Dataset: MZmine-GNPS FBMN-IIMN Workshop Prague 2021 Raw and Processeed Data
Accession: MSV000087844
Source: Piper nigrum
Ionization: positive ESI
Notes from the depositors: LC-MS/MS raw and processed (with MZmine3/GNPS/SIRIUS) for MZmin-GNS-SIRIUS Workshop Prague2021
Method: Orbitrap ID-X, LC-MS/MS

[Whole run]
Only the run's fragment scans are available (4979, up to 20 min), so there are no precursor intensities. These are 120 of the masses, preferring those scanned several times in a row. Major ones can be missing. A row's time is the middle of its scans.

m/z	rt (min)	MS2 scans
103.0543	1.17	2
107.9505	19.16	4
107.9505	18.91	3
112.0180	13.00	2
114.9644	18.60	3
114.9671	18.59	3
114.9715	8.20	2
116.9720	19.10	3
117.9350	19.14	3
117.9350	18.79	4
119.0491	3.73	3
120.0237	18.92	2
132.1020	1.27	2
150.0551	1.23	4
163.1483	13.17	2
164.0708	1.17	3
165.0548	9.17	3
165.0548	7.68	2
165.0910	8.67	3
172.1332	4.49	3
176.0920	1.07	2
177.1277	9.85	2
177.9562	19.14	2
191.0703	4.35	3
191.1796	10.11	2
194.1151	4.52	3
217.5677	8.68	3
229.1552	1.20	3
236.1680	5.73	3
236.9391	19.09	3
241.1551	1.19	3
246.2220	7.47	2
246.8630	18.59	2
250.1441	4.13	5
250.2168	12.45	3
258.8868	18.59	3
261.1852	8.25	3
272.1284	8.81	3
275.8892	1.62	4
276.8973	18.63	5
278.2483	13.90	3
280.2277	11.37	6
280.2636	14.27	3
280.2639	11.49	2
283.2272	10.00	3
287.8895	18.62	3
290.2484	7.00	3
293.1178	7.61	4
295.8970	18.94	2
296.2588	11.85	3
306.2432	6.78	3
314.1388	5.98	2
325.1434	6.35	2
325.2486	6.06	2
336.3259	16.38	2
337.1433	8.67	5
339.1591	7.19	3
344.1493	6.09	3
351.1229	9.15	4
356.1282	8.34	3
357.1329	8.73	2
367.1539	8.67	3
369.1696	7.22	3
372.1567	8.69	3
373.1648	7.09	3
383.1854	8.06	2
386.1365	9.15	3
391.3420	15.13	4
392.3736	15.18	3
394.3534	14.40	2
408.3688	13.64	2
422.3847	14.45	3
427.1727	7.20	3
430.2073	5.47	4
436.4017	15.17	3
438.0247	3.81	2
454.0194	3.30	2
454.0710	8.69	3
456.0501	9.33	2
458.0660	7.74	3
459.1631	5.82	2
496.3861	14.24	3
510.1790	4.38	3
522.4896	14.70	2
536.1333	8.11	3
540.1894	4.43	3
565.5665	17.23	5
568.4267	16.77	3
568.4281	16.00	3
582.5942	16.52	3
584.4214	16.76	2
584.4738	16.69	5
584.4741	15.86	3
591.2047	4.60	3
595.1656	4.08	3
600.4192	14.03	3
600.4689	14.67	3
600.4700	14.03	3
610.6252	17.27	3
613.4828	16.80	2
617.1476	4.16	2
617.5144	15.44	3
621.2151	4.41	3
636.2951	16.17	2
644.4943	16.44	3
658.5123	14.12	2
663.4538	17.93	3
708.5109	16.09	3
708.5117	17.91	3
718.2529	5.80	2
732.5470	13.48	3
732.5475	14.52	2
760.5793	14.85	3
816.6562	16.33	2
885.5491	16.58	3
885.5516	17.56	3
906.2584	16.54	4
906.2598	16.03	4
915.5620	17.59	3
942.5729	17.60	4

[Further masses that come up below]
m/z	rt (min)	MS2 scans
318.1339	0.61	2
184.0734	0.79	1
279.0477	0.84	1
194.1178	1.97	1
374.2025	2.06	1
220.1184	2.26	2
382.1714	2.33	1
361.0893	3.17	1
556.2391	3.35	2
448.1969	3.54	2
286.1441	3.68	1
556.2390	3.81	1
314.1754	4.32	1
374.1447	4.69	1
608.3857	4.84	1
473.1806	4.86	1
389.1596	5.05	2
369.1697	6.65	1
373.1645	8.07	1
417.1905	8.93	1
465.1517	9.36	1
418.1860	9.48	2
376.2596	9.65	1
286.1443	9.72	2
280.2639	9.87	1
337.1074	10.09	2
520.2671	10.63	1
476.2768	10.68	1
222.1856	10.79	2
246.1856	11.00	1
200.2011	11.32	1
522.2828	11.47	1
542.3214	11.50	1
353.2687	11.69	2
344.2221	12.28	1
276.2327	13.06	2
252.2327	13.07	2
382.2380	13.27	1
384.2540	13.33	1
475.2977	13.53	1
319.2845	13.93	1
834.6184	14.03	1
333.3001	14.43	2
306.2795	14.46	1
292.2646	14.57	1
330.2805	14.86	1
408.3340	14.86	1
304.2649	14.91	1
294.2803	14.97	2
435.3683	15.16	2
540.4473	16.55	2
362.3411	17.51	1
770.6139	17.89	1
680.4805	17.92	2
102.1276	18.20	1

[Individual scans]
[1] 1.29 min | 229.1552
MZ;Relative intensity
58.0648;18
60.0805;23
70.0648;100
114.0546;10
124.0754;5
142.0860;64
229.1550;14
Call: Assigned product ions: 142.0860 C7H12NO2+, 70.0648 C4H8N+, 60.0805 C3H10N+, 58.0648 C3H8N+. Tentatively Tmap, CC(C(=O)N1CCCC1C(=O)[O-])[N+](C)(C)C (C11H21N2O3, [M]+). Class: Carboxylic acids and derivatives.
Structure candidates for C11H20N2O3 [M]+, most likely first: Tmap, CC(C(=O)N1CCCC1C(=O)[O-])[N+](C)(C)C 0.70; not listed 0.30

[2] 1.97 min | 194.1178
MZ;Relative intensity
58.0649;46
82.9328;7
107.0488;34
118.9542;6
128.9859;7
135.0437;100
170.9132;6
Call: Mass differences fit C3H9N to 135.0437. [M]+ of C11H16NO2; a weak lead is (4-carboxyphenyl)methyl-trimethylazanium, C[N+](C)(C)Cc1ccc(C(=O)O)cc1 or something close to it.
Structure candidates for C11H16NO2 [M]+, most likely first: (4-carboxyphenyl)methyl-trimethylazanium, C[N+](C)(C)Cc1ccc(C(=O)O)cc1 0.45; (3-carboxyphenyl)methyl-trimethylazanium, C[N+](C)(C)Cc1cccc(C(=O)O)c1 0.06; not listed 0.49

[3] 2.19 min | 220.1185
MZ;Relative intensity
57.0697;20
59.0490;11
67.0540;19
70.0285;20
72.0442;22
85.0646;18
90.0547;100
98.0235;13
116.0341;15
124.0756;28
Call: [M+H]+, C9H17NO5, C(CNC(=O)C(O)C(C)(C)CO)C(=O)O, pantothenic acid [level 2]

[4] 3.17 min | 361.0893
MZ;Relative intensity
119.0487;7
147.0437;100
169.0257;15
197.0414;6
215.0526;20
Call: C16H18O8, [M+Na]+: 1,3,4-trihydroxy-5-[(E)-3-(4-hydroxyphenyl)prop-2-enoyl]oxycyclohexane-1-carboxylic acid or an isomer (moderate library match). c1cc(C=CC(=O)OC2CC(O)(C(=O)O)CC(O)C2O)ccc1O

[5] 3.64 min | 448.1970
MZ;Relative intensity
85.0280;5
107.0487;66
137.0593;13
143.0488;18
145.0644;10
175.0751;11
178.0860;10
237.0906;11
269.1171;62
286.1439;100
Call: Mass differences fit C6H10O5 to 286.1439. [M+H]+ of C23H29NO8; a weak lead is COc1cc2c(cc1O)C(Cc1ccc(OC3OC(CO)C(O)C(O)C3O)cc1)NCC2 or something close to it. Class: Isoquinolines and derivatives.
Structure candidates for C23H29NO8 [M+H]+, most likely first: COc1cc2c(cc1O)C(Cc1ccc(OC3OC(CO)C(O)C(O)C3O)cc1)NCC2 0.11; not listed 0.89

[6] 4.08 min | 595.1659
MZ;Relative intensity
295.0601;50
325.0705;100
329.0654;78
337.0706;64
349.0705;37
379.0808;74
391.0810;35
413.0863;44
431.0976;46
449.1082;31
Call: Tentative: Vicenin 2 (C27H30O15, [M+H]+), OCC1OC(c2c(O)c(C3OC(CO)C(O)C(O)C3O)c(O)c3c(=O)cc(-c4ccc(O)cc4)oc23)C(O)C(O)C1O, or a close isomer.

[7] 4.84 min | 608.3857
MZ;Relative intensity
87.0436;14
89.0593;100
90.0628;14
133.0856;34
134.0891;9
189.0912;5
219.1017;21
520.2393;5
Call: HO-PEG13-OH, OCCOCCOCCOCCOCCOCCOCCOCCOCCOCCOCCOCCOCCO; C26H54O14, [M+NH4]+. No standard was run.
Structure candidates for C26H54O14 [M+NH4]+, most likely first: HO-PEG13-OH, OCCOCCOCCOCCOCCOCCOCCOCCOCCOCCOCCOCCOCCO 0.94; not listed 0.06

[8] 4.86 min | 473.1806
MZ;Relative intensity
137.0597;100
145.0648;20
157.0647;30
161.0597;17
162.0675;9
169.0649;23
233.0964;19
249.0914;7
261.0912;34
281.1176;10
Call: [M+H-H2O]+ of C25H30O10; a weak lead is COc1cc(C2Oc3ccc(C=CCOC4OC(CO)C(O)C(O)C4O)cc3C2CO)ccc1O or something close to it. Class: 2-arylbenzofuran flavonoids.
Structure candidates for C25H30O10 [M+H-H2O]+, most likely first: COc1cc(C2Oc3ccc(C=CCOC4OC(CO)C(O)C(O)C4O)cc3C2CO)ccc1O 0.34; not listed 0.66

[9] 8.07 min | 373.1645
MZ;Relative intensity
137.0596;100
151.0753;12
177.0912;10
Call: Neutral formula C21H24O6 ([M+H]+); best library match arctigenin, SMILES COc1cc(CC2C(=O)OCC2Cc2ccc(OC)c(OC)c2)ccc1O.

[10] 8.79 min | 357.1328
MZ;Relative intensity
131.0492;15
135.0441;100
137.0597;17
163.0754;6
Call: [M+H]+ of C20H20O6; a weak lead is Haplomyrfolin, COc1cc(CC2COC(=O)C2Cc2ccc3c(c2)OCO3)ccc1O or something close to it.
Structure candidates for C20H20O6 [M+H]+, most likely first: Haplomyrfolin, COc1cc(CC2COC(=O)C2Cc2ccc3c(c2)OCO3)ccc1O 0.28; Pluviatolide, COc1cc(CC2C(=O)OCC2Cc2ccc3c(c2)OCO3)ccc1O 0.04; not listed 0.68

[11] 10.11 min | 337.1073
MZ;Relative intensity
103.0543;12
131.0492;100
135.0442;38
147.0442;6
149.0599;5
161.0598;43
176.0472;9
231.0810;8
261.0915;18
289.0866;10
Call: Tentatively Hinokinin, O=C1OCC(Cc2ccc3c(c2)OCO3)C1Cc1ccc2c(c1)OCO2 (C20H18O6, [M+H-H2O]+).
Structure candidates for C20H18O6 [M+H-H2O]+, most likely first: Hinokinin, O=C1OCC(Cc2ccc3c(c2)OCO3)C1Cc1ccc2c(c1)OCO2 0.63; not listed 0.37

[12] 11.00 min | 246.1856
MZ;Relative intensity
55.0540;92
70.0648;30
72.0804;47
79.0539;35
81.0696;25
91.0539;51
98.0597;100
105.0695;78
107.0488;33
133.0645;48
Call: Fragment formulas: 133.0645 C9H9O+, 105.0695 C8H9+, 98.0597 C5H8NO+, 91.0539 C7H7+, 72.0804 C4H10N+, 55.0540 C4H7+. Tentatively the lipid FA 12:4 amide of pyrrolidine (C16H23NO, [M+H]+).

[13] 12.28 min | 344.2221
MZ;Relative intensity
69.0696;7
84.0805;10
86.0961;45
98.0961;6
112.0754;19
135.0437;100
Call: Neutral formula C21H29NO3 ([M+H]+); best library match Piperolein B, SMILES O=C(CCCCCCC=Cc1ccc2c(c1)OCO2)N1CCCCC1.

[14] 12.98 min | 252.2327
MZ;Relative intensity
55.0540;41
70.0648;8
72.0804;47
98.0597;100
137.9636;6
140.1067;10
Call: Tentatively the lipid FA 12:1 amide of pyrrolidine (C16H29NO, [M+H]+).

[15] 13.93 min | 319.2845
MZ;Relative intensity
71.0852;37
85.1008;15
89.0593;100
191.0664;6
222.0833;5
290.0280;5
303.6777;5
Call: Likely Triethylene Glycol Monododecyl Ether, CCCCCCCCCCCCOCCOCCOCCO or a close isomer (C18H38O4, [M+H]+). Class: Organooxygen compounds.

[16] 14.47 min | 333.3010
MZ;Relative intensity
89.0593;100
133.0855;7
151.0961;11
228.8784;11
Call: [M+H]+ of C19H40O4; a weak lead is 2-[2-(2-tridecoxyethoxy)ethoxy]ethanol, CCCCCCCCCCCCCOCCOCCOCCO or something close to it.

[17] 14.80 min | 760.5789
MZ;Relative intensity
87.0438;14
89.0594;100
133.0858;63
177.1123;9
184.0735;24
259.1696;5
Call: Fragment formulas: 133.0858 C6H13O3+, 89.0594 C4H9O2+, 87.0438 C4H7O2+. [M+NH4]+ of C38H78O13; a weak lead is CCCCCCCCCCCCCCOCCOCCOCCOCCOCCOCCOCCOCCOCCOCCOCCOCCO or something close to it.

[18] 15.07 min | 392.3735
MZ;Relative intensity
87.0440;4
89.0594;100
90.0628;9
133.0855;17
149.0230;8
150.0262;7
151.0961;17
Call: [M+NH4]+ of C22H46O4; a weak lead is 2-[2-(2-hexadecoxyethoxy)ethoxy]ethanol, CCCCCCCCCCCCCCCCOCCOCCOCCO or something close to it.

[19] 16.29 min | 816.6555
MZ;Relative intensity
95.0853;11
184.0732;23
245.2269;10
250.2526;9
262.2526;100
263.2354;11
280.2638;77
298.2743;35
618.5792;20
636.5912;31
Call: Mass differences fit C6H12O6 to 636.5912. Probably HexCer 40:1;O4, C46H89NO10, as [M+H]+.

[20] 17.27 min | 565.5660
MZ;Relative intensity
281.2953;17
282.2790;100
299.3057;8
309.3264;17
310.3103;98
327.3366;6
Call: Likely N-[2-(hexadecanoylamino)ethyl]octadecanamide, CCCCCCCCCCCCCCCCCC(=O)NCCNC(=O)CCCCCCCCCCCCCCC or a close isomer (C36H72N2O2, [M+H]+). Class: Fatty Acyls.

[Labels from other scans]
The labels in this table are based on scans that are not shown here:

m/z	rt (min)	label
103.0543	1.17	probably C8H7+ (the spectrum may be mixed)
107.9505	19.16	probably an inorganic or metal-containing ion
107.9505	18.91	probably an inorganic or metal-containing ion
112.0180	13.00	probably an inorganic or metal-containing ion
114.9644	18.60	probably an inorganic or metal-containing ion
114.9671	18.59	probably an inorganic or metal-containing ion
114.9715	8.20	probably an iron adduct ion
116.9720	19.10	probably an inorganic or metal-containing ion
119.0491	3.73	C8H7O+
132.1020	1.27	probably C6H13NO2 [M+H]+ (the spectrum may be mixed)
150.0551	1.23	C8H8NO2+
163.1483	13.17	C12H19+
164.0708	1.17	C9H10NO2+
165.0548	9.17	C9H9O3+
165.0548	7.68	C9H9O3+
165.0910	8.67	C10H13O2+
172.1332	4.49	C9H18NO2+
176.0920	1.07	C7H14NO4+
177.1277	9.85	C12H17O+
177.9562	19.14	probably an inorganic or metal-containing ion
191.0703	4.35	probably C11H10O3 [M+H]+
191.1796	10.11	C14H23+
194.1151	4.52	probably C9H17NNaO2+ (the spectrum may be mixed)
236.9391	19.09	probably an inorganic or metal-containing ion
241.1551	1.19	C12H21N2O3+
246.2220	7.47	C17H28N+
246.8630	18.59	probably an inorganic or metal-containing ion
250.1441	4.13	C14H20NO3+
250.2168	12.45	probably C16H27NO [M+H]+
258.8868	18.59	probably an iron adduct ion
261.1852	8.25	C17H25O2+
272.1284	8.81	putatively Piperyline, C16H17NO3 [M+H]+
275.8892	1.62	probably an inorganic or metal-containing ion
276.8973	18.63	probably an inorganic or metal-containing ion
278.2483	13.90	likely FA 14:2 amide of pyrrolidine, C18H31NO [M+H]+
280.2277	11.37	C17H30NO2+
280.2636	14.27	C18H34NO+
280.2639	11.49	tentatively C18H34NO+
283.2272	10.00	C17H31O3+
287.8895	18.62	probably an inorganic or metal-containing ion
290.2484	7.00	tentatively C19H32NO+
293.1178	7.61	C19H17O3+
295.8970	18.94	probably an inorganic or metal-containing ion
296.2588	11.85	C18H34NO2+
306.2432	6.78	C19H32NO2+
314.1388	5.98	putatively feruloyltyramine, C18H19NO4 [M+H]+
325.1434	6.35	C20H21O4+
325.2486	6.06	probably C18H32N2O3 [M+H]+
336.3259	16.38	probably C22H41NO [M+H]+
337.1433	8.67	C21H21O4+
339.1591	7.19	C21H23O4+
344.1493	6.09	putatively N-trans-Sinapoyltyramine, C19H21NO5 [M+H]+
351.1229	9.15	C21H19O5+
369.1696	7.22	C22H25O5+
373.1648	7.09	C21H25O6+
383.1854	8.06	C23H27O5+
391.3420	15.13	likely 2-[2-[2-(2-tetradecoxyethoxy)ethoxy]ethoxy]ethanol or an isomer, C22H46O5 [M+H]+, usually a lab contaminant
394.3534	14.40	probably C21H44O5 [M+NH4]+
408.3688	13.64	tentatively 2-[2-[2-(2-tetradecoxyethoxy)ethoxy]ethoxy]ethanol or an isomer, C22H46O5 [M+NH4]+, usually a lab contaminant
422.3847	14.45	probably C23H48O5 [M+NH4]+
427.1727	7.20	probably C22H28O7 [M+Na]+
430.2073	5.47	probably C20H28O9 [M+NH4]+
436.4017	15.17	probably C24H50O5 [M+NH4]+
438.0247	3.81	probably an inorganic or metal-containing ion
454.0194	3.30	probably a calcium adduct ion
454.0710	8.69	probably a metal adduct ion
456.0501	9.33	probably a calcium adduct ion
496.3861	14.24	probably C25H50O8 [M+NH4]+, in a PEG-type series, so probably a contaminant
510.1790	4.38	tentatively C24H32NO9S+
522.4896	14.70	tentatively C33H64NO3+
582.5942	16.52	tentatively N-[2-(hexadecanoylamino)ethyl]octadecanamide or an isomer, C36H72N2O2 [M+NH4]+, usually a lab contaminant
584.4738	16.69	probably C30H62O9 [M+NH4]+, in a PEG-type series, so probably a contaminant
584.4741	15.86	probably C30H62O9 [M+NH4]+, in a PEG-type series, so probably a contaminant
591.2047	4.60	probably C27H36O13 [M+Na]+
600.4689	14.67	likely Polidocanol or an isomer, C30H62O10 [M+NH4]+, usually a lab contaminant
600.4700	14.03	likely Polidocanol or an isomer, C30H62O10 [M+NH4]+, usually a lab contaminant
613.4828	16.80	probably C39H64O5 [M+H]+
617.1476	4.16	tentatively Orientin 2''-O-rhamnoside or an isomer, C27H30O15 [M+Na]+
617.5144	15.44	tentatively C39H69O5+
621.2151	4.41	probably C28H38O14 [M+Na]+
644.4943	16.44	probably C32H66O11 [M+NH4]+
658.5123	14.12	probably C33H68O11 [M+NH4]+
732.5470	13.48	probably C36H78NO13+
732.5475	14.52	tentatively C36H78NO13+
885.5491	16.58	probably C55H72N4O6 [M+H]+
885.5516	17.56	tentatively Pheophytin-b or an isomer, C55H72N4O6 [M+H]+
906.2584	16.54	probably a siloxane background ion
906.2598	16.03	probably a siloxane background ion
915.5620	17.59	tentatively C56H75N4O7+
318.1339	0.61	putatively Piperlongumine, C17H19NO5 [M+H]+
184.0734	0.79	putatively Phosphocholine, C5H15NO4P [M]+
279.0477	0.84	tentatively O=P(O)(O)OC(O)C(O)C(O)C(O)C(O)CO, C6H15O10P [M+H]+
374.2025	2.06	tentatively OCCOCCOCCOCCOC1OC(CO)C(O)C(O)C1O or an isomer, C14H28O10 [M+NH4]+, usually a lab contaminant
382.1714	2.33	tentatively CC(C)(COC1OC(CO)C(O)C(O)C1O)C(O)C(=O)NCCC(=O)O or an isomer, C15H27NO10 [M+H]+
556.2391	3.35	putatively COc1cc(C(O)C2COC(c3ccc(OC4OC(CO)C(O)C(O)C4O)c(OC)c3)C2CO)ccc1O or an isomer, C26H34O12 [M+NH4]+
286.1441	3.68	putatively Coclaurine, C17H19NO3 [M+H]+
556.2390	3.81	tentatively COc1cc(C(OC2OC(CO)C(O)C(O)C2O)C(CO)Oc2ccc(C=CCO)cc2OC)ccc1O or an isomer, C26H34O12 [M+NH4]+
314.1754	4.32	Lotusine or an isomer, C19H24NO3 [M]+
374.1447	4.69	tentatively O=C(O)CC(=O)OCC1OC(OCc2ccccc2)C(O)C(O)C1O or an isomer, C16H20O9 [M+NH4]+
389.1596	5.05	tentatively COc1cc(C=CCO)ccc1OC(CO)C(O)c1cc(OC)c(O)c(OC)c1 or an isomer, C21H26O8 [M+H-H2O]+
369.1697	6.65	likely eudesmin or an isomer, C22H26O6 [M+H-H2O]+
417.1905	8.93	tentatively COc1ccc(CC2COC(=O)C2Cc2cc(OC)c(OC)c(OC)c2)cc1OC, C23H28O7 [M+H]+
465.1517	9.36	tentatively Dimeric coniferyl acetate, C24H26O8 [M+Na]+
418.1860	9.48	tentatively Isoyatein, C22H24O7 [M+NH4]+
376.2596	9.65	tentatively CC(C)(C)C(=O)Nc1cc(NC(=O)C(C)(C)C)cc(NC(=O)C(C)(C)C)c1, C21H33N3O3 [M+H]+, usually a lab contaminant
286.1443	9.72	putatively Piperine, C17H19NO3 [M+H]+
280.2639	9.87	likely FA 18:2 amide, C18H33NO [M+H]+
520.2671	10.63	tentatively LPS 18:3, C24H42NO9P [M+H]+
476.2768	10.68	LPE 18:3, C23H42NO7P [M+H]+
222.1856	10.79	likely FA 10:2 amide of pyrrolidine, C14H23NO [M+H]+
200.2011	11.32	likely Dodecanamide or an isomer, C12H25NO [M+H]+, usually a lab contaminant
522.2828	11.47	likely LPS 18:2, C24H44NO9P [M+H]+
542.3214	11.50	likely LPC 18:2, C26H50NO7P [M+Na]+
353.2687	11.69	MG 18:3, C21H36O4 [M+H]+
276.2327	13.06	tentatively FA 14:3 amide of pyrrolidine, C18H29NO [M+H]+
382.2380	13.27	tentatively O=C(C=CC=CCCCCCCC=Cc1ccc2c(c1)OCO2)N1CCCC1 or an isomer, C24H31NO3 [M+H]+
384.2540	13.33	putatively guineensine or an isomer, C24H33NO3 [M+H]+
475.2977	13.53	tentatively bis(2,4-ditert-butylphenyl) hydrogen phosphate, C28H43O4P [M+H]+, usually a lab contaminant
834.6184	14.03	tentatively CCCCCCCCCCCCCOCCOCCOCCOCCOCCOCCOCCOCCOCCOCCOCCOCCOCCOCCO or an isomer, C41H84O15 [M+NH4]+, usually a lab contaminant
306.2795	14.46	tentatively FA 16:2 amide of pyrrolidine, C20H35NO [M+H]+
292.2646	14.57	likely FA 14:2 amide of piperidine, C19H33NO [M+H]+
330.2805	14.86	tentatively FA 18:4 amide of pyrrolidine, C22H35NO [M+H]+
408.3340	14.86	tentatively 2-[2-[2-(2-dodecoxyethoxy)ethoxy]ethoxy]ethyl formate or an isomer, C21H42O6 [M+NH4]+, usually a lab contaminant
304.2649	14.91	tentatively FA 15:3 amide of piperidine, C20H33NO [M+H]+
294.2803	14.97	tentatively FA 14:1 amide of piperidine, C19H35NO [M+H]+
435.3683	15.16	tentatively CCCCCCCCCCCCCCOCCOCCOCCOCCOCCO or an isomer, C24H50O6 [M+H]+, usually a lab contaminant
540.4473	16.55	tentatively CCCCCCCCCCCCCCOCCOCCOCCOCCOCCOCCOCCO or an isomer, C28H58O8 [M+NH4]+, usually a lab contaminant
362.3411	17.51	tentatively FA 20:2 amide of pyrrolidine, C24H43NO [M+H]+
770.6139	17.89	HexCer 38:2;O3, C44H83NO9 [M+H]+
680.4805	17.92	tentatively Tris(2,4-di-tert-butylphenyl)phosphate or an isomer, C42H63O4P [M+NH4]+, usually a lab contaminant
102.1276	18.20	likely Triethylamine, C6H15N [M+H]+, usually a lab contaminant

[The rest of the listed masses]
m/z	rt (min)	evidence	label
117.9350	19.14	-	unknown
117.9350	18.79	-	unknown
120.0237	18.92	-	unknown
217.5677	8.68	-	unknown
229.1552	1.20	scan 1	tentatively Tmap, C11H21N2O3 [M]+
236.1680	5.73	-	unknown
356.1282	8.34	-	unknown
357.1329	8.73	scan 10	tentatively Haplomyrfolin or an isomer, C20H20O6 [M+H]+
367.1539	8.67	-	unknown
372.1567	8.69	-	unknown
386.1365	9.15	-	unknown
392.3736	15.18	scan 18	tentatively 2-[2-(2-hexadecoxyethoxy)ethoxy]ethanol or an isomer, C22H46O4 [M+NH4]+, usually a lab contaminant
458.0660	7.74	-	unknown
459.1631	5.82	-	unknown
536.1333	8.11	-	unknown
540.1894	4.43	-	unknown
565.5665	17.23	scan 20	likely N-[2-(hexadecanoylamino)ethyl]octadecanamide or an isomer, C36H72N2O2 [M+H]+, usually a lab contaminant
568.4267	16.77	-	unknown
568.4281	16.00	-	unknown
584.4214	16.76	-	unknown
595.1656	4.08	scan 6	tentatively Vicenin 2 or an isomer, C27H30O15 [M+H]+
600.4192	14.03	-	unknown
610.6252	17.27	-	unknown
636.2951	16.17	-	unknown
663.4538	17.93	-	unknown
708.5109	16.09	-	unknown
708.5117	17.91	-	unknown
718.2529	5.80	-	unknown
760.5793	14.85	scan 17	tentatively CCCCCCCCCCCCCCOCCOCCOCCOCCOCCOCCOCCOCCOCCOCCOCCOCCO or an isomer, C38H78O13 [M+NH4]+, usually a lab contaminant
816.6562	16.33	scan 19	likely HexCer 40:1;O4, C46H89NO10 [M+H]+
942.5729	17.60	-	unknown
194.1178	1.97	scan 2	tentatively (4-carboxyphenyl)methyl-trimethylazanium or an isomer, C11H16NO2 [M]+, usually a lab contaminant
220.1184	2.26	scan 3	putatively pantothenic acid, C9H17NO5 [M+H]+
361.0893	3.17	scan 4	tentatively 1,3,4-trihydroxy-5-[(E)-3-(4-hydroxyphenyl)prop-2-enoyl]oxycyclohexane-1-carboxylic acid or an isomer, C16H18O8 [M+Na]+
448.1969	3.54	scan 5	tentatively COc1cc2c(cc1O)C(Cc1ccc(OC3OC(CO)C(O)C(O)C3O)cc1)NCC2 or an isomer, C23H29NO8 [M+H]+
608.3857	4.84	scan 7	HO-PEG13-OH, C26H54O14 [M+NH4]+, usually a lab contaminant
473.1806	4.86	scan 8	tentatively COc1cc(C2Oc3ccc(C=CCOC4OC(CO)C(O)C(O)C4O)cc3C2CO)ccc1O or an isomer, C25H30O10 [M+H-H2O]+
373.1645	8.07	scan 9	putatively arctigenin, C21H24O6 [M+H]+
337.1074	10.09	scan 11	tentatively Hinokinin, C20H18O6 [M+H-H2O]+
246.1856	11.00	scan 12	tentatively FA 12:4 amide of pyrrolidine, C16H23NO [M+H]+
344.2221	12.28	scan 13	putatively Piperolein B, C21H29NO3 [M+H]+
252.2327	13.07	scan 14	tentatively FA 12:1 amide of pyrrolidine, C16H29NO [M+H]+
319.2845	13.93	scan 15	likely Triethylene Glycol Monododecyl Ether or an isomer, C18H38O4 [M+H]+, usually a lab contaminant
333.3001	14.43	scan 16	tentatively 2-[2-(2-tridecoxyethoxy)ethoxy]ethanol or an isomer, C19H40O4 [M+H]+, usually a lab contaminant

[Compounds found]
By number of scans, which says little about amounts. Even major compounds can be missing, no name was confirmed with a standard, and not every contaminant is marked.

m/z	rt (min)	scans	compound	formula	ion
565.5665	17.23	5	likely N-[2-(hexadecanoylamino)ethyl]octadecanamide or an isomer, usually a lab contaminant	C36H72N2O2	[M+H]+
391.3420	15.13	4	likely 2-[2-[2-(2-tetradecoxyethoxy)ethoxy]ethoxy]ethanol or an isomer, usually a lab contaminant	C22H46O5	[M+H]+
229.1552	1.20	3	tentatively Tmap	C11H21N2O3	[M]+
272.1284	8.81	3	putatively Piperyline	C16H17NO3	[M+H]+
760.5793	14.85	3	tentatively CCCCCCCCCCCCCCOCCOCCOCCOCCOCCOCCOCCOCCOCCOCCOCCOCCO or an isomer, usually a lab contaminant	C38H78O13	[M+NH4]+
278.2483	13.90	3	likely FA 14:2 amide of pyrrolidine	C18H31NO	[M+H]+
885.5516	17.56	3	tentatively Pheophytin-b or an isomer	C55H72N4O6	[M+H]+
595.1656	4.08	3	tentatively Vicenin 2 or an isomer	C27H30O15	[M+H]+
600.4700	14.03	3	likely Polidocanol or an isomer, usually a lab contaminant	C30H62O10	[M+NH4]+
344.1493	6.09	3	putatively N-trans-Sinapoyltyramine	C19H21NO5	[M+H]+
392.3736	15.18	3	tentatively 2-[2-(2-hexadecoxyethoxy)ethoxy]ethanol or an isomer, usually a lab contaminant	C22H46O4	[M+NH4]+
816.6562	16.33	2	likely HexCer 40:1;O4	C46H89NO10	[M+H]+
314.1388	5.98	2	putatively feruloyltyramine	C18H19NO4	[M+H]+
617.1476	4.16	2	tentatively Orientin 2''-O-rhamnoside or an isomer	C27H30O15	[M+Na]+
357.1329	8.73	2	tentatively Haplomyrfolin or an isomer	C20H20O6	[M+H]+
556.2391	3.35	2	putatively COc1cc(C(O)C2COC(c3ccc(OC4OC(CO)C(O)C(O)C4O)c(OC)c3)C2CO)ccc1O or an isomer	C26H34O12	[M+NH4]+
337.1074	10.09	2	tentatively Hinokinin	C20H18O6	[M+H-H2O]+
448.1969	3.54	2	tentatively COc1cc2c(cc1O)C(Cc1ccc(OC3OC(CO)C(O)C(O)C3O)cc1)NCC2 or an isomer	C23H29NO8	[M+H]+
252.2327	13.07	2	tentatively FA 12:1 amide of pyrrolidine	C16H29NO	[M+H]+
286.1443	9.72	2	putatively Piperine	C17H19NO3	[M+H]+
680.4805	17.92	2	tentatively Tris(2,4-di-tert-butylphenyl)phosphate or an isomer, usually a lab contaminant	C42H63O4P	[M+NH4]+
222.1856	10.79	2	likely FA 10:2 amide of pyrrolidine	C14H23NO	[M+H]+
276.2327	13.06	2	tentatively FA 14:3 amide of pyrrolidine	C18H29NO	[M+H]+
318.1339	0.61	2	putatively Piperlongumine	C17H19NO5	[M+H]+
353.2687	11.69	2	MG 18:3	C21H36O4	[M+H]+
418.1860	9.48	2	tentatively Isoyatein	C22H24O7	[M+NH4]+
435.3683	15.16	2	tentatively CCCCCCCCCCCCCCOCCOCCOCCOCCOCCO or an isomer, usually a lab contaminant	C24H50O6	[M+H]+
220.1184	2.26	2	putatively pantothenic acid	C9H17NO5	[M+H]+
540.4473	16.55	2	tentatively CCCCCCCCCCCCCCOCCOCCOCCOCCOCCOCCOCCO or an isomer, usually a lab contaminant	C28H58O8	[M+NH4]+
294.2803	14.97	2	tentatively FA 14:1 amide of piperidine	C19H35NO	[M+H]+
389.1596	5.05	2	tentatively COc1cc(C=CCO)ccc1OC(CO)C(O)c1cc(OC)c(O)c(OC)c1 or an isomer	C21H26O8	[M+H-H2O]+
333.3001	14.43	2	tentatively 2-[2-(2-tridecoxyethoxy)ethoxy]ethanol or an isomer, usually a lab contaminant	C19H40O4	[M+H]+
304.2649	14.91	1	tentatively FA 15:3 amide of piperidine	C20H33NO	[M+H]+
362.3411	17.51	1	tentatively FA 20:2 amide of pyrrolidine	C24H43NO	[M+H]+
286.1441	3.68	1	putatively Coclaurine	C17H19NO3	[M+H]+
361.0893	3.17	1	tentatively 1,3,4-trihydroxy-5-[(E)-3-(4-hydroxyphenyl)prop-2-enoyl]oxycyclohexane-1-carboxylic acid or an isomer	C16H18O8	[M+Na]+
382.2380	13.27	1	tentatively O=C(C=CC=CCCCCCCC=Cc1ccc2c(c1)OCO2)N1CCCC1 or an isomer	C24H31NO3	[M+H]+
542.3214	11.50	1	likely LPC 18:2	C26H50NO7P	[M+Na]+
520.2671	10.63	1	tentatively LPS 18:3	C24H42NO9P	[M+H]+
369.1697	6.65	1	likely eudesmin or an isomer	C22H26O6	[M+H-H2O]+
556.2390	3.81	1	tentatively COc1cc(C(OC2OC(CO)C(O)C(O)C2O)C(CO)Oc2ccc(C=CCO)cc2OC)ccc1O or an isomer	C26H34O12	[M+NH4]+
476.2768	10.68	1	LPE 18:3	C23H42NO7P	[M+H]+
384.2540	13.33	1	putatively guineensine or an isomer	C24H33NO3	[M+H]+
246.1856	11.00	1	tentatively FA 12:4 amide of pyrrolidine	C16H23NO	[M+H]+
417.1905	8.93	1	tentatively COc1ccc(CC2COC(=O)C2Cc2cc(OC)c(OC)c(OC)c2)cc1OC	C23H28O7	[M+H]+
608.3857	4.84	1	HO-PEG13-OH, usually a lab contaminant	C26H54O14	[M+NH4]+
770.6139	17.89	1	HexCer 38:2;O3	C44H83NO9	[M+H]+
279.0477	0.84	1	tentatively O=P(O)(O)OC(O)C(O)C(O)C(O)C(O)CO	C6H15O10P	[M+H]+
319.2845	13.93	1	likely Triethylene Glycol Monododecyl Ether or an isomer, usually a lab contaminant	C18H38O4	[M+H]+
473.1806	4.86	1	tentatively COc1cc(C2Oc3ccc(C=CCOC4OC(CO)C(O)C(O)C4O)cc3C2CO)ccc1O or an isomer	C25H30O10	[M+H-H2O]+
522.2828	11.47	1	likely LPS 18:2	C24H44NO9P	[M+H]+
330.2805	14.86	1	tentatively FA 18:4 amide of pyrrolidine	C22H35NO	[M+H]+
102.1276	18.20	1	likely Triethylamine, usually a lab contaminant	C6H15N	[M+H]+
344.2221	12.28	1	putatively Piperolein B	C21H29NO3	[M+H]+
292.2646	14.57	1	likely FA 14:2 amide of piperidine	C19H33NO	[M+H]+
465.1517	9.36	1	tentatively Dimeric coniferyl acetate	C24H26O8	[M+Na]+
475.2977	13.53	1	tentatively bis(2,4-ditert-butylphenyl) hydrogen phosphate, usually a lab contaminant	C28H43O4P	[M+H]+
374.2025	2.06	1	tentatively OCCOCCOCCOCCOC1OC(CO)C(O)C(O)C1O or an isomer, usually a lab contaminant	C14H28O10	[M+NH4]+
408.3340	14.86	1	tentatively 2-[2-[2-(2-dodecoxyethoxy)ethoxy]ethoxy]ethyl formate or an isomer, usually a lab contaminant	C21H42O6	[M+NH4]+
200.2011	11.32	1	likely Dodecanamide or an isomer, usually a lab contaminant	C12H25NO	[M+H]+
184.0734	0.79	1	putatively Phosphocholine	C5H15NO4P	[M]+
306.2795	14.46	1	tentatively FA 16:2 amide of pyrrolidine	C20H35NO	[M+H]+
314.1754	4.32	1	Lotusine or an isomer	C19H24NO3	[M]+
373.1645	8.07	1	putatively arctigenin	C21H24O6	[M+H]+
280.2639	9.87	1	likely FA 18:2 amide	C18H33NO	[M+H]+
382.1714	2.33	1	tentatively CC(C)(COC1OC(CO)C(O)C(O)C1O)C(O)C(=O)NCCC(=O)O or an isomer	C15H27NO10	[M+H]+
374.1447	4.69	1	tentatively O=C(O)CC(=O)OCC1OC(OCc2ccccc2)C(O)C(O)C1O or an isomer	C16H20O9	[M+NH4]+
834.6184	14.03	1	tentatively CCCCCCCCCCCCCOCCOCCOCCOCCOCCOCCOCCOCCOCCOCCOCCOCCOCCOCCO or an isomer, usually a lab contaminant	C41H84O15	[M+NH4]+
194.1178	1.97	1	tentatively (4-carboxyphenyl)methyl-trimethylazanium or an isomer, usually a lab contaminant	C11H16NO2	[M]+
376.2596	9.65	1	tentatively CC(C)(C)C(=O)Nc1cc(NC(=O)C(C)(C)C)cc(NC(=O)C(C)(C)C)c1, usually a lab contaminant	C21H33N3O3	[M+H]+